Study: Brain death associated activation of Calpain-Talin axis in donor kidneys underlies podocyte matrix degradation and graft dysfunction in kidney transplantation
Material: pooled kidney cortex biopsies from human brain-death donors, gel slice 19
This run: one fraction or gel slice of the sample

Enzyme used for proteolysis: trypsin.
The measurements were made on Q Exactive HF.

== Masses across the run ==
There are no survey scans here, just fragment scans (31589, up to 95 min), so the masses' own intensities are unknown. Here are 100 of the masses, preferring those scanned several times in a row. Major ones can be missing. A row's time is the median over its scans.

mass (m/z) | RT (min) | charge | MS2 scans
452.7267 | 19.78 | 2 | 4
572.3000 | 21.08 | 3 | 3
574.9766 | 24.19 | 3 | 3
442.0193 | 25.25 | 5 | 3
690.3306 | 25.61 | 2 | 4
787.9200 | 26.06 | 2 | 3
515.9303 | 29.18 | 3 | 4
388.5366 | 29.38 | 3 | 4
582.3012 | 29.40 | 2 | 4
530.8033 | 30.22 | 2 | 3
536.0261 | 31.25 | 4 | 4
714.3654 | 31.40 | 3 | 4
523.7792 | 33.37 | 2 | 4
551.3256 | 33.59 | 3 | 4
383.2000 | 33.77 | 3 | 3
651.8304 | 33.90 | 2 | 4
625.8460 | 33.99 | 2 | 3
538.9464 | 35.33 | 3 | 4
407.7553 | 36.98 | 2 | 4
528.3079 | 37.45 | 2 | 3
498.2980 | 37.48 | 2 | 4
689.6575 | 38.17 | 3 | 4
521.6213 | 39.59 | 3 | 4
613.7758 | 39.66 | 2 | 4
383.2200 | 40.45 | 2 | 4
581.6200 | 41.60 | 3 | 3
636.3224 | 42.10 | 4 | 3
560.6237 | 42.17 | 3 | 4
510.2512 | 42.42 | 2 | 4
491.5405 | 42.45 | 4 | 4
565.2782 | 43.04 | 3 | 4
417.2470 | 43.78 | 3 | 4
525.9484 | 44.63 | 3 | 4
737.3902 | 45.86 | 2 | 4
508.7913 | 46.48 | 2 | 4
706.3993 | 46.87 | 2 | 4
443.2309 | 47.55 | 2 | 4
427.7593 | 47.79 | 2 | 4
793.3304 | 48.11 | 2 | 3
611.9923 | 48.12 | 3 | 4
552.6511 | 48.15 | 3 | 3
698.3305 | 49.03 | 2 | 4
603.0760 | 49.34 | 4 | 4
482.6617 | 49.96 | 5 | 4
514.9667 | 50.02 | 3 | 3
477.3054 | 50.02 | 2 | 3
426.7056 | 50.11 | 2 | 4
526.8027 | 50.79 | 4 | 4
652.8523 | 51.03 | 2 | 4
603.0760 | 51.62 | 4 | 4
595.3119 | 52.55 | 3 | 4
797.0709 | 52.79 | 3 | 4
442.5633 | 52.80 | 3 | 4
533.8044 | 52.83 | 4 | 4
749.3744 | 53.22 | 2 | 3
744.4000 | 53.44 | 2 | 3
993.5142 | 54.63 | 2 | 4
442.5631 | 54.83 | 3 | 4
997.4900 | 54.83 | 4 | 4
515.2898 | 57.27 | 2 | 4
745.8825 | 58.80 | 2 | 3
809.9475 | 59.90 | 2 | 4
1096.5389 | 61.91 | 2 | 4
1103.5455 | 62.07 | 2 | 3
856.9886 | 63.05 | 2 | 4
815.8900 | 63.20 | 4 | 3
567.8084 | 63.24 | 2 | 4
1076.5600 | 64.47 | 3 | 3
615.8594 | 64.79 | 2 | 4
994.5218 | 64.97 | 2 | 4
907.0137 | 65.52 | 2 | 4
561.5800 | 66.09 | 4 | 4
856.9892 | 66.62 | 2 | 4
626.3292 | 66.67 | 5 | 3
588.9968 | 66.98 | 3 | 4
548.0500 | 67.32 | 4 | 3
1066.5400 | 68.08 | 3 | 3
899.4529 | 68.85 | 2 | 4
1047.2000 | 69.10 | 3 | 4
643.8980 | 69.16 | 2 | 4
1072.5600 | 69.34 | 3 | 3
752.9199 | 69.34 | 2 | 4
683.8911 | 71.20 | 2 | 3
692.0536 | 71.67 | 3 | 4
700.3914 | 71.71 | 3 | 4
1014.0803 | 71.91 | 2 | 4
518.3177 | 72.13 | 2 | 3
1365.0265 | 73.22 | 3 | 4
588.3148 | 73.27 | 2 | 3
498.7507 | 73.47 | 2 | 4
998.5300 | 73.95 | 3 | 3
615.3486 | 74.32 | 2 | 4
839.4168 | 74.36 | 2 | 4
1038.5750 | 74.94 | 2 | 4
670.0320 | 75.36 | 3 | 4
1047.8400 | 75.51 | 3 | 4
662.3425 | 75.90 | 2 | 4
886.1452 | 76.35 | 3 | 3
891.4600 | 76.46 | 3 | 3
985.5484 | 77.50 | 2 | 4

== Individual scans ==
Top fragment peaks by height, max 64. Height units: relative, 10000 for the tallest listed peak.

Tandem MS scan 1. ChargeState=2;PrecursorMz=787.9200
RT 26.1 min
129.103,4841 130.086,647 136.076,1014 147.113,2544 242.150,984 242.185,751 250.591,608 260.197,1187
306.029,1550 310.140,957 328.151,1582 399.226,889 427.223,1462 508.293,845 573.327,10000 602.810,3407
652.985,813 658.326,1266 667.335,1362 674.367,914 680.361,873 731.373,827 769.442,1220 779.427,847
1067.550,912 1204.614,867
Peak labels: 147.11 y1 +K, 260.20 y2 +I, 680.36 y5 +EYQ, 779.43 y6 +V, 1067.55 y8 +C(+57.02)K, 1204.61 y9 +H, 602.81 y9(2+), 667.34 y10(2+) +E, 731.37 y11(2+) +K, 242.19 b2 +LK, 508.29 b4 +EH, 658.33 b10(2+), 129.10 y1-H2O, 130.09 y1-NH3, 242.15 internal QI, 136.08 Y immonium
Candidate sequences:
  LKEHC(+57.02)KVEYQIK (confident)
Source protein: Carboxymethylenebutenolidase homolog (CMBL, Q96DG6)

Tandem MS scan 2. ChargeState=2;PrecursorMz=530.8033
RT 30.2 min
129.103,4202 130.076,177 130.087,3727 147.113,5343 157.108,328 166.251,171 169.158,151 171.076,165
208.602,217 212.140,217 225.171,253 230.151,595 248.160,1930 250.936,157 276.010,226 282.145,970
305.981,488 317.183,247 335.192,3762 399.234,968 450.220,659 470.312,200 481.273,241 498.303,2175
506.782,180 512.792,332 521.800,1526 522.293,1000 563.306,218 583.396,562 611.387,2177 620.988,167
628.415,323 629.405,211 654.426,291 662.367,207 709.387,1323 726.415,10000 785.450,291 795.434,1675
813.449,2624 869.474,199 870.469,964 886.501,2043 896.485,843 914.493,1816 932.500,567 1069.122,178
Peak labels: 147.11 y1 +K, 248.16 y2 +T, 335.19 y3 +S, 450.22 y4 +D, 563.31 y5 +L, 662.37 y6 +V, 399.23 b3 +RLE, 498.30 b4 +V, 611.39 b5 +L, 726.42 b6 +D, 813.45 b7 +S, 914.49 b8 +T, 129.10 y1-H2O, 130.09 y1-NH3, 230.15 y2-H2O, 317.18 y3-H2O, 481.27 b4-NH3, 709.39 b6-NH3, 795.43 b7-H2O, 896.49 b8-H2O, 583.40 a5, 785.45 a7, 886.50 a8, 521.80 prec-H2O(2+), 522.29 prec-NH3(2+)
Candidate sequences:
  RLEVLDSTK (confident)
Source protein: Cytochrome b-c1 complex subunit Rieske, mitochondrial (UQCRFS1, P47985) (or a close relative)

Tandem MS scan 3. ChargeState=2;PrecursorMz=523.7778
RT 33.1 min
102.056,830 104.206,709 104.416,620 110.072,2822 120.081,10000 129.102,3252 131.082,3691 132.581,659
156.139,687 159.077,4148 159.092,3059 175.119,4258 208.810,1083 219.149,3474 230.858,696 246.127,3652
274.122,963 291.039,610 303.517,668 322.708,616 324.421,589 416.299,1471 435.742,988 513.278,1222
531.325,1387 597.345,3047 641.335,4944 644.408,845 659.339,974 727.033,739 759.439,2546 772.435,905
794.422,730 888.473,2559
Peak labels: 175.12 y1 +R, 416.30 y3 +KL, 531.33 y4 +D, 644.41 y5 +L, 322.71 y5(2+), 759.44 y6 +D, 888.47 y7 +E, 159.08 b2 +SA, 435.74 y7-H2O(2+), 131.08 a2, 102.06 E immonium
Candidate sequences:
  SAEDLDKLR (confident)
Source protein: Glutathione S-transferase A1 (GSTA1, P08263) (or a close relative)

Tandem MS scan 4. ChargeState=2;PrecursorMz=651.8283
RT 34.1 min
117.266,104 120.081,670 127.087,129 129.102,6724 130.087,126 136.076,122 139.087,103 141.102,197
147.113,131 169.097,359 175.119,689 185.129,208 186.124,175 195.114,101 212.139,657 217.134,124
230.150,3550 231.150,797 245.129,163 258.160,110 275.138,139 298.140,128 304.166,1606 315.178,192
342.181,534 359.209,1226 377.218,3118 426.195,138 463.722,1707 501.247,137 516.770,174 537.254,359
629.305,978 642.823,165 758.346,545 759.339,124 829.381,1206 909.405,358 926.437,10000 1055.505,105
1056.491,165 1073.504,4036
Peak labels: 175.12 y1 +R, 501.25 y3 +YY, 629.31 y4 +Q, 758.35 y5 +E, 829.38 y6 +A, 926.44 y7 +P, 463.72 y7(2+), 1073.50 y8 +F, 537.25 y8(2+), 230.15 b2 +TK, 377.22 b3 +F, 909.41 y7-NH3, 1055.51 y8-H2O, 212.14 b2-H2O, 359.21 b3-H2O, 642.82 prec-H2O(2+), 141.10 internal PA-CO, 169.10 internal PA, 217.13 internal FP-CO, 245.13 internal FP, 298.14 internal PAE, 120.08 F immonium, 136.08 Y immonium
Candidate sequences:
  TKFPAEQYYR (confident)
Source protein: Translin (TSN, Q15631)

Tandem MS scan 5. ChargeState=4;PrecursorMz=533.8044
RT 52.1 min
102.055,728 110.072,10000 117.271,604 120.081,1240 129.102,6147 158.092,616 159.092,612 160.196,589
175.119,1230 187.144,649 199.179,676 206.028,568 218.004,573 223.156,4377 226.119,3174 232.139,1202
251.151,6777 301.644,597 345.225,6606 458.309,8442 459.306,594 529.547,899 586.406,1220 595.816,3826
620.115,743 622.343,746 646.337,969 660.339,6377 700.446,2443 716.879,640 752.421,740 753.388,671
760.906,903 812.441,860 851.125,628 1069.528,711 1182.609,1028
Peak labels: 175.12 y1 +R, 232.14 y2 +G, 345.23 y3 +L, 458.31 y4 +L, 586.41 y5 +K, 700.45 y6 +N, 251.15 b2 +HL, 595.82 b10(2+), 660.34 b11(2+) +E, 716.88 b12(2+) +L, 158.09 y1-NH3, 812.44 y14-NH3(2+), 223.16 a2, 529.55 prec-NH3(4+), 102.06 E immonium, 110.07 H immonium
Candidate sequences:
  HLQLAIRNDEELNKLLGR (confident)
Source protein: Histone H2A type 1-B/E (H2AC4, P04908) (or a close relative)

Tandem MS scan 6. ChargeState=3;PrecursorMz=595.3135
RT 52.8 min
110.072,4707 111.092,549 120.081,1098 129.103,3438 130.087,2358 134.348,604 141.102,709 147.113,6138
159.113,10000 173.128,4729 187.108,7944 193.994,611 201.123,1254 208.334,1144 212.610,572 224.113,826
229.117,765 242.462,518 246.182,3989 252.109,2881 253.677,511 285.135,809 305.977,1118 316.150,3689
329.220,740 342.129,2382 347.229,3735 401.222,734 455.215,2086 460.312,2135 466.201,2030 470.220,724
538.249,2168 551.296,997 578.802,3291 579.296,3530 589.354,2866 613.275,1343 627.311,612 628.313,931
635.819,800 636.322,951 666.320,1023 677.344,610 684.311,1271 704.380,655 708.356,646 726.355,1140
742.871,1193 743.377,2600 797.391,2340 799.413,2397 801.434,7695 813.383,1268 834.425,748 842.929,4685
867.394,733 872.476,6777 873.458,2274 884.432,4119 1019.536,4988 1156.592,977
Peak labels: 147.11 y1 +K, 246.18 y2 +V, 347.23 y3 +T, 460.31 y4 +L, 589.35 y5 +E, 704.38 y6 +D, 801.43 y7 +P, 401.22 y7(2+), 872.48 y8 +A, 1019.54 y9 +F, 1156.59 y10 +H, 578.80 y10(2+), 635.82 y11(2+) +N, 742.87 y13(2+) +DV, 799.41 y14(2+) +L, 842.93 y15(2+) +S, 187.11 b2 +VS, 129.10 y1-H2O, 130.09 y1-NH3, 329.22 y3-H2O, 627.31 y11-NH3(2+), 159.11 a2, 173.13 internal SL-CO, 201.12 internal SL, 224.11 internal NH-CO, 229.12 internal LD, 252.11 internal NH, 285.14 internal HF, 316.15 internal SLD, 342.13 internal PDE, 455.22 internal PDEL, 466.20 internal DVNH, 110.07 H immonium, 120.08 F immonium, 636.32 y11(2+) M+1
Candidate sequences:
  VSLDVNHFAPDELTVK (confident)
Source protein: Heat shock protein beta-1 (HSPB1, P04792)

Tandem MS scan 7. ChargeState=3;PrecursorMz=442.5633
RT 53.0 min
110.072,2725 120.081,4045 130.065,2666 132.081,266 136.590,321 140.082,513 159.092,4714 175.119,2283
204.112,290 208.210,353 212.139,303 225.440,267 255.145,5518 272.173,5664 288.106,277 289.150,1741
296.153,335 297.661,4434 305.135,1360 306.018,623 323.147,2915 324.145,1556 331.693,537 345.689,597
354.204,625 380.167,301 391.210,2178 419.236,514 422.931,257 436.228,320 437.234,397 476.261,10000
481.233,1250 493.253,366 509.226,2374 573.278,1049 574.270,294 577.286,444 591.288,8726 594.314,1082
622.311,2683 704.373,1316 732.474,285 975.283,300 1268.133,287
Peak labels: 175.12 y1 +R, 272.17 y2 +P, 136.59 y2(2+), 419.24 y3 +F, 476.26 y4 +G, 591.29 y5 +D, 704.37 y6 +L, 323.15 b3 +GQH, 509.23 b4 +W, 622.31 b5 +L, 255.15 y2-NH3, 573.28 y5-H2O, 305.14 b3-H2O, 481.23 a4, 594.31 a5, 296.15 internal HW-CO, 324.15 internal HW, 437.23 internal HWL, 110.07 H immonium, 120.08 F immonium, 159.09 W immonium
Candidate sequences:
  GQHWLLDGFPR (confident)
Source protein: Adenylate kinase 4, mitochondrial (AK4, P27144)

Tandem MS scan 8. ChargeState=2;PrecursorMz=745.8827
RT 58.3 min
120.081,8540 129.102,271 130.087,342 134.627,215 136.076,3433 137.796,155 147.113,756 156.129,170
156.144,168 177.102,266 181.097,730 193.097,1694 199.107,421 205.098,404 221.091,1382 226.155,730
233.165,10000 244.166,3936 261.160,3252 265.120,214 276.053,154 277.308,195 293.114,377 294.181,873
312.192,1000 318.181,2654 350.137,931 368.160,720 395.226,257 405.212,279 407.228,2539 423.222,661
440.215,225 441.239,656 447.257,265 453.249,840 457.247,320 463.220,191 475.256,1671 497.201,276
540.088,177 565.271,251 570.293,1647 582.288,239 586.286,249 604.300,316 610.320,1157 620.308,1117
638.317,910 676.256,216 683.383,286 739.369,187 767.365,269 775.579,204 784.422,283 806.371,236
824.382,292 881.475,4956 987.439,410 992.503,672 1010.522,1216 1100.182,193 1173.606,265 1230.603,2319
Peak labels: 147.11 y1 +K, 244.17 y2 +P, 407.23 y3 +Y, 570.29 y4 +Y, 784.42 y6 +TI, 881.48 y7 +P, 441.24 y7(2+), 1010.52 y8 +E, 1230.60 y10 +GY, 261.16 b2 +LF, 318.18 b3 +G, 129.10 y1-H2O, 130.09 y1-NH3, 226.16 y2-H2O, 992.50 y8-H2O, 233.17 a2, 177.10 internal FG-CO, 181.10 internal PT-H2O, 193.10 internal GY-CO, 199.11 internal PT, 205.10 internal FG, 221.09 internal GY, 265.12 internal YE-CO, 293.11 internal YE, 294.18 internal PTI-H2O, 312.19 internal PTI, 350.14 internal GYE, 368.16 internal FGY, 440.22 internal IYY, 475.26 internal PTIY, 497.20 internal FGYE, 638.32 internal PTIYY, 120.08 F immonium, 136.08 Y immonium
Candidate sequences:
  LFGYEPTIYYPK (confident)
Source protein: NAD(P)H-hydrate epimerase (NAXE, Q8NCW5)

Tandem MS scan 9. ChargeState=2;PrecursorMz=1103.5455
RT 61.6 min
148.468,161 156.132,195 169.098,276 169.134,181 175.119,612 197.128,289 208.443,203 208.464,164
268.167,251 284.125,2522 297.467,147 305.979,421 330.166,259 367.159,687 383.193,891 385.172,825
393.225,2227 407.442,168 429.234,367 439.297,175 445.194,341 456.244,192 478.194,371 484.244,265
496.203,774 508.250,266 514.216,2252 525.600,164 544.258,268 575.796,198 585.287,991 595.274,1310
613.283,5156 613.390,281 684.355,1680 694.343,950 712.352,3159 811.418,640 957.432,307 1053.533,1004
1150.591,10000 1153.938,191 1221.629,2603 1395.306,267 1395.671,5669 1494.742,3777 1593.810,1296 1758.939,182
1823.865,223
Peak labels: 175.12 y1 +R, 393.23 y3 +FA, 508.25 y4 +D, 1053.53 y9, 1150.59 y10 +P, 575.80 y10(2+), 1221.63 y11 +A, 1395.67 y12 +C(+71.04), 1494.74 y13 +V, 1593.81 y14 +V, 197.13 b2 +VP, 268.17 b3 +A, 383.19 b4 +D, 484.24 b5 +T, 613.28 b6 +E, 712.35 b7 +V, 811.42 b8 +V, 595.27 b6-H2O, 694.34 b7-H2O, 169.13 a2, 456.24 a5, 585.29 a6, 684.36 a7, 169.10 internal PA, 284.13 internal PAD, 330.17 internal TEV, 385.17 internal PADT, 429.23 internal TEVV, 445.19 internal DTEV, 514.22 internal PADTE
Candidate sequences:
  VPADTEVVC(+71.04)APPTAYIDFAR (fairly confident)
Source protein: Triosephosphate isomerase (TPI1, P60174)

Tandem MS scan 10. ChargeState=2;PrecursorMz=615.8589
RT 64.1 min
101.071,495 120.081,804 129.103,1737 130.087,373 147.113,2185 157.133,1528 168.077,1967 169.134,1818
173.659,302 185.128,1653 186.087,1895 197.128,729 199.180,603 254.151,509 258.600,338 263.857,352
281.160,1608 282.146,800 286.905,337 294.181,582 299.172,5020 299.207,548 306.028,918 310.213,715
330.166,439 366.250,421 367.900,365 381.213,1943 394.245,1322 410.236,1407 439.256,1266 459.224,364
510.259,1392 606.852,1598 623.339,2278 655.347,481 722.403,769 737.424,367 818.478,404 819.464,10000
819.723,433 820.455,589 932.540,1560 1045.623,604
Peak labels: 147.11 y1 +K, 294.18 y2 +F, 381.21 y3 +S, 510.26 y4 +E, 623.34 y5 +L, 722.40 y6 +V, 819.46 y7 +P, 410.24 y7(2+), 932.54 y8 +L, 1045.62 y9 +L, 186.09 b2 +QG, 299.17 b3 +L, 129.10 y1-H2O, 130.09 y1-NH3, 168.08 b2-H2O, 281.16 b3-H2O, 282.15 b3-NH3, 394.25 b4-H2O, 101.07 a1, 606.85 prec-H2O(2+), 169.13 internal PV-CO, 197.13 internal PV, 310.21 internal LPV, 330.17 internal LES, 439.26 internal PVLE, 120.08 F immonium
Candidate sequences:
  QGLLPVLESFK (confident)
Source protein: Apolipoprotein A-I (APOA1, P02647)

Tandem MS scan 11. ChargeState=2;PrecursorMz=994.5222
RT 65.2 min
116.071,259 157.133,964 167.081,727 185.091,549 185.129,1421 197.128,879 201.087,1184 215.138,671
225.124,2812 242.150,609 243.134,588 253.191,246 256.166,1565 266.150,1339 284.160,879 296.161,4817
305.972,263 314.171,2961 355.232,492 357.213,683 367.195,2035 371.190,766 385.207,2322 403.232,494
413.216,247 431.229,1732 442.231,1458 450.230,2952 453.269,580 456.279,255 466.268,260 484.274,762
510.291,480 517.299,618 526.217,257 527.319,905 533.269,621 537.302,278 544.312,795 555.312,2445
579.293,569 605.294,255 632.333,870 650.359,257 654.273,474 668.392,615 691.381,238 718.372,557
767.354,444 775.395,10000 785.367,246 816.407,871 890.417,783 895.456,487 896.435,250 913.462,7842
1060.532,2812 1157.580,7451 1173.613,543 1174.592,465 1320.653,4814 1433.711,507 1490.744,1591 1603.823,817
Peak labels: 450.23 y4, 775.40 y7 +PLD, 890.42 y8 +D, 1060.53 y10 +AV, 1157.58 y11 +P, 579.29 y11(2+), 1320.65 y12 +Y, 1433.71 y13 +I, 1490.74 y14 +G, 1603.82 y15 +L, 185.13 b2 +AI, 256.17 b3 +A, 385.21 b4 +E, 555.31 b6 +LG, 668.39 b7 +I, 367.20 b4-H2O, 537.30 b6-H2O, 157.13 a2, 357.21 a4, 527.32 a6, 201.09 internal AE, 215.14 internal EL-CO, 225.12 internal EL-H2O, 243.13 internal EL, 296.16 internal IAE-H2O, 314.17 internal IAE, 371.19 internal AELG, 431.23 internal GIYP
Candidate sequences:
  AIAELGIYPAVDPLDSTSR (confident)
Source protein: ATP synthase F(1) complex subunit beta, mitochondrial (ATP5F1B, P06576)

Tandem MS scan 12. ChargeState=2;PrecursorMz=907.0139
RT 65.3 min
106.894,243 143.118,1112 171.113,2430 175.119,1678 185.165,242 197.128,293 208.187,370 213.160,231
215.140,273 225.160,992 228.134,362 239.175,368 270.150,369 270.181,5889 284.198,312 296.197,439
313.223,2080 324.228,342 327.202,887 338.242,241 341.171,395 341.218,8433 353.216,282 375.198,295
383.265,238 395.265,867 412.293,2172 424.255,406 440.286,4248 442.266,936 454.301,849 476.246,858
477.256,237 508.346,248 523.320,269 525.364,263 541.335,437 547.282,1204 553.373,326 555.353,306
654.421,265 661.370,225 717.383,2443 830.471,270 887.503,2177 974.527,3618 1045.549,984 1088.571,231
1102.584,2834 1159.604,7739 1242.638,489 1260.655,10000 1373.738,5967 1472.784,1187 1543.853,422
Peak labels: 175.12 y1 +R, 375.20 y3 +AE, 476.25 y4 +T, 547.28 y5 +A, 717.38 y7 +GL, 830.47 y8 +L, 974.53 y10 +SG, 1102.58 y12 +GA, 1159.60 y13 +G, 1260.66 y14 +T, 1373.74 y15 +I, 1543.85 y17 +AV, 171.11 b2 +GL, 270.18 b3 +V, 341.22 b4 +A, 440.29 b5 +V, 553.37 b6 +I, 654.42 b7 +T, 1242.64 y14-H2O, 143.12 a2, 313.22 a4, 412.29 a5, 185.17 internal LV-CO, 197.13 internal IT-H2O, 213.16 internal LV, 215.14 internal IT, 228.13 internal GLG, 284.20 internal LVA, 383.27 internal LVAV
Candidate sequences:
  GLVAVITGGASGLGLATAER (confident)
Source protein: 3-hydroxyacyl-CoA dehydrogenase type-2 (HSD17B10, Q99714)

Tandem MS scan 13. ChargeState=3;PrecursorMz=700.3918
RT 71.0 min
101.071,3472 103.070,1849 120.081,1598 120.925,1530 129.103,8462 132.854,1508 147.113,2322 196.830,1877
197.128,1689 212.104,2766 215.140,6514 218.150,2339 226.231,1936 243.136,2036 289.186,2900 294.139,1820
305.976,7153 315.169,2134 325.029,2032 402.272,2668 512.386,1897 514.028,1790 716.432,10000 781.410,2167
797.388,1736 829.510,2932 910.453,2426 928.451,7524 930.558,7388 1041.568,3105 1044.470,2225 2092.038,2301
Peak labels: 147.11 y1 +K, 218.15 y2 +A, 289.19 y3 +A, 402.27 y4 +L, 716.43 y7 +SQV, 829.51 y8 +L, 930.56 y9 +T, 243.14 b2 +EL, 928.45 b8, 129.10 y1-H2O, 781.41 b7-H2O, 910.45 b8-H2O, 215.14 a2, 315.17 internal SQV, 101.07 Q immonium
Candidate sequences:
  ELAKVEEEIQTLSQVLAAK (confident)
Source protein: Tumor protein D52 (TPD52, P55327)

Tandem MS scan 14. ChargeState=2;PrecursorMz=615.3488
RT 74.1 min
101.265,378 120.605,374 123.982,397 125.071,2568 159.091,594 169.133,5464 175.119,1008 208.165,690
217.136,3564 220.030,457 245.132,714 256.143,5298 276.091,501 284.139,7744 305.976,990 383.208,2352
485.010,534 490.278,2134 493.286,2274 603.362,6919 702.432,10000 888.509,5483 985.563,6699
Peak labels: 175.12 y1 +R, 490.28 y4 +AMI, 603.36 y5 +L, 702.43 y6 +V, 888.51 y7 +W, 985.56 y8 +P, 493.29 y8(2+), 245.13 b2 +LM, 217.14 a2, 256.14 internal PW-CO, 284.14 internal PW, 383.21 internal PWV, 159.09 W immonium
Candidate sequences:
  LMPWVLAMIR (confident)
Source protein: Glutathione S-transferase theta-1 (GSTT1, P30711)

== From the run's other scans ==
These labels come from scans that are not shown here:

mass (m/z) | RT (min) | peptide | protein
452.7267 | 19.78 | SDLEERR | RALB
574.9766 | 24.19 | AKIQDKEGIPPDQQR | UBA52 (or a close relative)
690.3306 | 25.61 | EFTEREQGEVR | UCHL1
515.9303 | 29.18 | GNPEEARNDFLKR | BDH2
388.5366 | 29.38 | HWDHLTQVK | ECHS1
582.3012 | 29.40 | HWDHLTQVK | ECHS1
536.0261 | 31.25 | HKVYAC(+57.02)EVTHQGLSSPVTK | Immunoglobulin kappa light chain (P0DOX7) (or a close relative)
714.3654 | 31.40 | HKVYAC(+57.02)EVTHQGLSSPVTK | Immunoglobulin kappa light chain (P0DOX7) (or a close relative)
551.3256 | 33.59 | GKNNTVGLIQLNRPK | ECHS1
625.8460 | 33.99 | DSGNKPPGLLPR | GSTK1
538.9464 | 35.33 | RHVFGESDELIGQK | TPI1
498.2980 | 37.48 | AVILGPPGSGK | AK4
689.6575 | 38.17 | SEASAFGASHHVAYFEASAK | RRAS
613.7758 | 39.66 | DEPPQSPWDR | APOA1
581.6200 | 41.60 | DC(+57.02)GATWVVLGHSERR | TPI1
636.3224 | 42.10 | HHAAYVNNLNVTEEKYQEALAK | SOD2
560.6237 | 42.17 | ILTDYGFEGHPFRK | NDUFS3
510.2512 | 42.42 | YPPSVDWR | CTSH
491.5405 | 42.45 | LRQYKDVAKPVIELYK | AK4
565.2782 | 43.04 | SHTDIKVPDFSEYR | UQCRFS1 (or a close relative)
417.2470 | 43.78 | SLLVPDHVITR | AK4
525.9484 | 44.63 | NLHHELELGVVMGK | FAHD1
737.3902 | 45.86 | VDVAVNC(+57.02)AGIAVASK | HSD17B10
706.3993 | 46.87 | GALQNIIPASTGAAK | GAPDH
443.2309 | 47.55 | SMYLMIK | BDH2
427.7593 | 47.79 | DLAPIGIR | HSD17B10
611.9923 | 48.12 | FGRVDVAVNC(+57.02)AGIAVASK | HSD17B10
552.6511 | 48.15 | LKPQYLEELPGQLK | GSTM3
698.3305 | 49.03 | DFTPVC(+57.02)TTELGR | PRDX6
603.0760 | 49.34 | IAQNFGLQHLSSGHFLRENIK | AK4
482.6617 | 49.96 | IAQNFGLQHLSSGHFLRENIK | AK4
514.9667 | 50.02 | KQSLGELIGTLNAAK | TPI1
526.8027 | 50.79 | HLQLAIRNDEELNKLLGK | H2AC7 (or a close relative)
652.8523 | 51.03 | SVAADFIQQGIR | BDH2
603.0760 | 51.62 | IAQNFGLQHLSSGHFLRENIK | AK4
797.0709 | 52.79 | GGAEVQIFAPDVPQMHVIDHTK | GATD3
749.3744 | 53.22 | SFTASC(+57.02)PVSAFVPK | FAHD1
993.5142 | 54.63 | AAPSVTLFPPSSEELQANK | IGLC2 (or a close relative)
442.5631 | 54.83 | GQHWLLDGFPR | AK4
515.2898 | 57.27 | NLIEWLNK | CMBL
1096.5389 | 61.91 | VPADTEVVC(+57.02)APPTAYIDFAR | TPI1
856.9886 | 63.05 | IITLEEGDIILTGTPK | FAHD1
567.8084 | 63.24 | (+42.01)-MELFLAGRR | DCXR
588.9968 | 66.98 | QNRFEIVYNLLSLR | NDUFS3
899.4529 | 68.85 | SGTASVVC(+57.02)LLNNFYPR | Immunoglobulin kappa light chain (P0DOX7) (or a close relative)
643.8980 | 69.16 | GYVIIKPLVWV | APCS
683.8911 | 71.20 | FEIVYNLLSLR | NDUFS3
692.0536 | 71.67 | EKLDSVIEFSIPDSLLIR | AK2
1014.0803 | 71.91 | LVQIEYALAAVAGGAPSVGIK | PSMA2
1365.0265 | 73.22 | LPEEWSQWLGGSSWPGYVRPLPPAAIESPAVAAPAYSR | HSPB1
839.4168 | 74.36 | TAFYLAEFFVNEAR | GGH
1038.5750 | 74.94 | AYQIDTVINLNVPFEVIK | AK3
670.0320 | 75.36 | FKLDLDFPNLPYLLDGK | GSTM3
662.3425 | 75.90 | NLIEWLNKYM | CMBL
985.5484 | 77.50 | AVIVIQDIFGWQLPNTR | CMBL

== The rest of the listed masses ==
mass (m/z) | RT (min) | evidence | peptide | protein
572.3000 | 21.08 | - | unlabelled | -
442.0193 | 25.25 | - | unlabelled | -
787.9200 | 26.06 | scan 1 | LKEHC(+57.02)KVEYQIK | CMBL
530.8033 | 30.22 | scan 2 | RLEVLDSTK | UQCRFS1 (or a close relative)
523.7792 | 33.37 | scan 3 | SAEDLDKLR | GSTA1 (or a close relative)
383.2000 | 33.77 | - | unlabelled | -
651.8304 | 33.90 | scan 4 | TKFPAEQYYR | TSN
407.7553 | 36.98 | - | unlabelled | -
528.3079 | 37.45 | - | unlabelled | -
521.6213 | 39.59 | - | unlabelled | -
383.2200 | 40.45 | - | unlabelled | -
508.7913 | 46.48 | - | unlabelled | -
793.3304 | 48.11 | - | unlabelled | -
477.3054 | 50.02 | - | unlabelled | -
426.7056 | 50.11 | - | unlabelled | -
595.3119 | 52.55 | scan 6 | VSLDVNHFAPDELTVK | HSPB1
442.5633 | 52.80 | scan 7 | GQHWLLDGFPR | AK4
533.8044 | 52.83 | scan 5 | HLQLAIRNDEELNKLLGR | H2AC4 (or a close relative)
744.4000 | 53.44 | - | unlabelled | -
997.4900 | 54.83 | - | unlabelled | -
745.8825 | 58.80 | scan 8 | LFGYEPTIYYPK | NAXE
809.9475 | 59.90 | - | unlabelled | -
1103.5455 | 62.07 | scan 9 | VPADTEVVC(+71.04)APPTAYIDFAR | TPI1
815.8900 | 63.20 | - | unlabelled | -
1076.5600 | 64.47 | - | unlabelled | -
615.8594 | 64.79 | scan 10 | QGLLPVLESFK | APOA1
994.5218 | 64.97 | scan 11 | AIAELGIYPAVDPLDSTSR | ATP5F1B
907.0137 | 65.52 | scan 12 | GLVAVITGGASGLGLATAER | HSD17B10
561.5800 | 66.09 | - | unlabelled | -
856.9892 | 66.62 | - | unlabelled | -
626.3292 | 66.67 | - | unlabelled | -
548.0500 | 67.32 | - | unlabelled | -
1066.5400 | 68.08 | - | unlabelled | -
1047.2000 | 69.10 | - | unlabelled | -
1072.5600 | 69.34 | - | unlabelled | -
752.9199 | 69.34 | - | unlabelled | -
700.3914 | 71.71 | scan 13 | ELAKVEEEIQTLSQVLAAK | TPD52
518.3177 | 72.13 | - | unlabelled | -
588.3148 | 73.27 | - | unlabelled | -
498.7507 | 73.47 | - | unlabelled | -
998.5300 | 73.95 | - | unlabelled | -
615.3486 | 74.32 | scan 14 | LMPWVLAMIR | GSTT1
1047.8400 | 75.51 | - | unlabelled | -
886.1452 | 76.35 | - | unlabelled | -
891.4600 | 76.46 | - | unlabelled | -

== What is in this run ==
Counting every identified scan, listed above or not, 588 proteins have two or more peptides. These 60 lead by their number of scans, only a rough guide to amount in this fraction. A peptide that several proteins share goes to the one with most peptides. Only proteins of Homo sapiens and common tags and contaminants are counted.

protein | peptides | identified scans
Glutathione S-transferase A1 (GSTA1, P08263) | 35 | 267
Triosephosphate isomerase (TPI1, P60174) | 30 | 215
Adenylate kinase 4, mitochondrial (AK4, P27144) | 23 | 173
Peroxiredoxin-6 (PRDX6, P30041) | 26 | 134
Enoyl-CoA hydratase, mitochondrial (ECHS1, P30084) | 29 | 101
Heat shock protein beta-1 (HSPB1, P04792) | 23 | 98
Glutamine amidotransferase-like class 1 domain-containing protein 3, mitochondrial (GATD3, P0DPI2) | 23 | 82
3-hydroxyacyl-CoA dehydrogenase type-2 (HSD17B10, Q99714) | 19 | 73
Carboxymethylenebutenolidase homolog (CMBL, Q96DG6) | 23 | 67
ATP synthase peripheral stalk subunit b, mitochondrial (ATP5PB, P24539) | 22 | 60
L-xylulose reductase (DCXR, Q7Z4W1) | 25 | 57
Oxaloacetate tautomerase FAHD1, mitochondrial (FAHD1, Q6P587) | 18 | 53
Alpha-crystallin B chain (CRYAB, P02511) | 21 | 51
Apolipoprotein A-I (APOA1, P02647) | 29 | 50
Glutathione S-transferase Mu 3 (GSTM3, P21266) | 25 | 48
Ribosyldihydronicotinamide dehydrogenase [quinone] (NQO2, P16083) | 17 | 47
NADH dehydrogenase [ubiquinone] iron-sulfur protein 3, mitochondrial (NDUFS3, O75489) | 23 | 46
Dehydrogenase/reductase SDR family member 6 (BDH2, Q9BUT1) | 19 | 46
Dihydropteridine reductase (QDPR, P09417) | 16 | 46
Adenylate kinase 2, mitochondrial (AK2, P54819) | 24 | 44
Cytochrome b-c1 complex subunit Rieske, mitochondrial (UQCRFS1, P47985) | 17 | 43
Immunoglobulin kappa light chain (P0DOX7) (or a close relative) | 12 | 41
GTP:AMP phosphotransferase AK3, mitochondrial (AK3, Q9UIJ7) | 22 | 40
Glutathione S-transferase kappa 1 (GSTK1, Q9Y2Q3) | 16 | 38
Glutathione S-transferase theta-1 (GSTT1, P30711) | 18 | 37
B-cell receptor-associated protein 31 (BCAP31, P51572) | 18 | 35
Proteasome subunit alpha type-2 (PSMA2, P25787) | 12 | 33
Actin, cytoplasmic 2 (ACTG1, P63261) | 22 | 32
Mitochondrial peptide methionine sulfoxide reductase (MSRA, Q9UJ68) | 19 | 32
Glyceraldehyde-3-phosphate dehydrogenase (GAPDH, P04406) | 18 | 31
Cathepsin B (CTSB, P07858) | 12 | 30
Large ribosomal subunit protein uL1 (RPL10A, P62906) | 19 | 29
Ras-related protein Rab-5C (RAB5C, P51148) | 14 | 29
Phosphoenolpyruvate carboxykinase [GTP], mitochondrial (PCK2, Q16822) | 23 | 28
MICOS complex subunit MIC19 (CHCHD3, Q9NX63) | 21 | 27
Ras-related protein Rab-11B (RAB11B, Q15907) | 15 | 27
Ubiquitin carboxyl-terminal hydrolase isozyme L1 (UCHL1, P09936) | 15 | 26
Transcription factor A, mitochondrial (TFAM, Q00059) | 21 | 25
Glutathione S-transferase Mu 1 (GSTM1, P09488) | 19 | 25
NADH dehydrogenase [ubiquinone] flavoprotein 2, mitochondrial (NDUFV2, P19404) | 13 | 25
Proteasome subunit alpha type-6 (PSMA6, P60900) | 17 | 24
Lysophospholipase-like protein 1 (LYPLAL1, Q5VWZ2) | 13 | 24
Apolipoprotein D (APOD, P05090) | 13 | 24
ATP synthase F(1) complex subunit alpha, mitochondrial (ATP5F1A, P25705) | 20 | 23
Succinate--CoA ligase [GDP-forming] subunit beta, mitochondrial (SUCLG2, Q96I99) | 19 | 23
Peroxiredoxin-1 (PRDX1, Q06830) | 19 | 23
Membrane-associated progesterone receptor component 1 (PGRMC1, O00264) | 14 | 23
Translin (TSN, Q15631) | 13 | 23
Transgelin (TAGLN, Q01995) | 18 | 22
Cytochrome c1, heme protein, mitochondrial (CYC1, P08574) | 11 | 22
Protein NipSnap homolog 3A (NIPSNAP3A, Q9UFN0) | 11 | 22
Pro-cathepsin H (CTSH, P09668) | 11 | 22
Ubiquitin-ribosomal protein eL40 fusion protein (UBA52, P62987) (or a close relative) | 7 | 22
Albumin (ALB, P02768) | 19 | 21
Ras-related protein Rab-21 (RAB21, Q9UL25) | 14 | 21
3-oxoacyl-[acyl-carrier-protein] reductase (CBR4, Q8N4T8) | 13 | 21
Haloacid dehalogenase-like hydrolase domain-containing protein 3 (HDHD3, Q9BSH5) | 13 | 21
Large ribosomal subunit protein uL16 (RPL10, P27635) | 13 | 21
Albumin (ALB, P02769, Bos taurus), a common contaminant | 15 | 20
Vesicle-trafficking protein SEC22b (SEC22B, O75396) | 14 | 20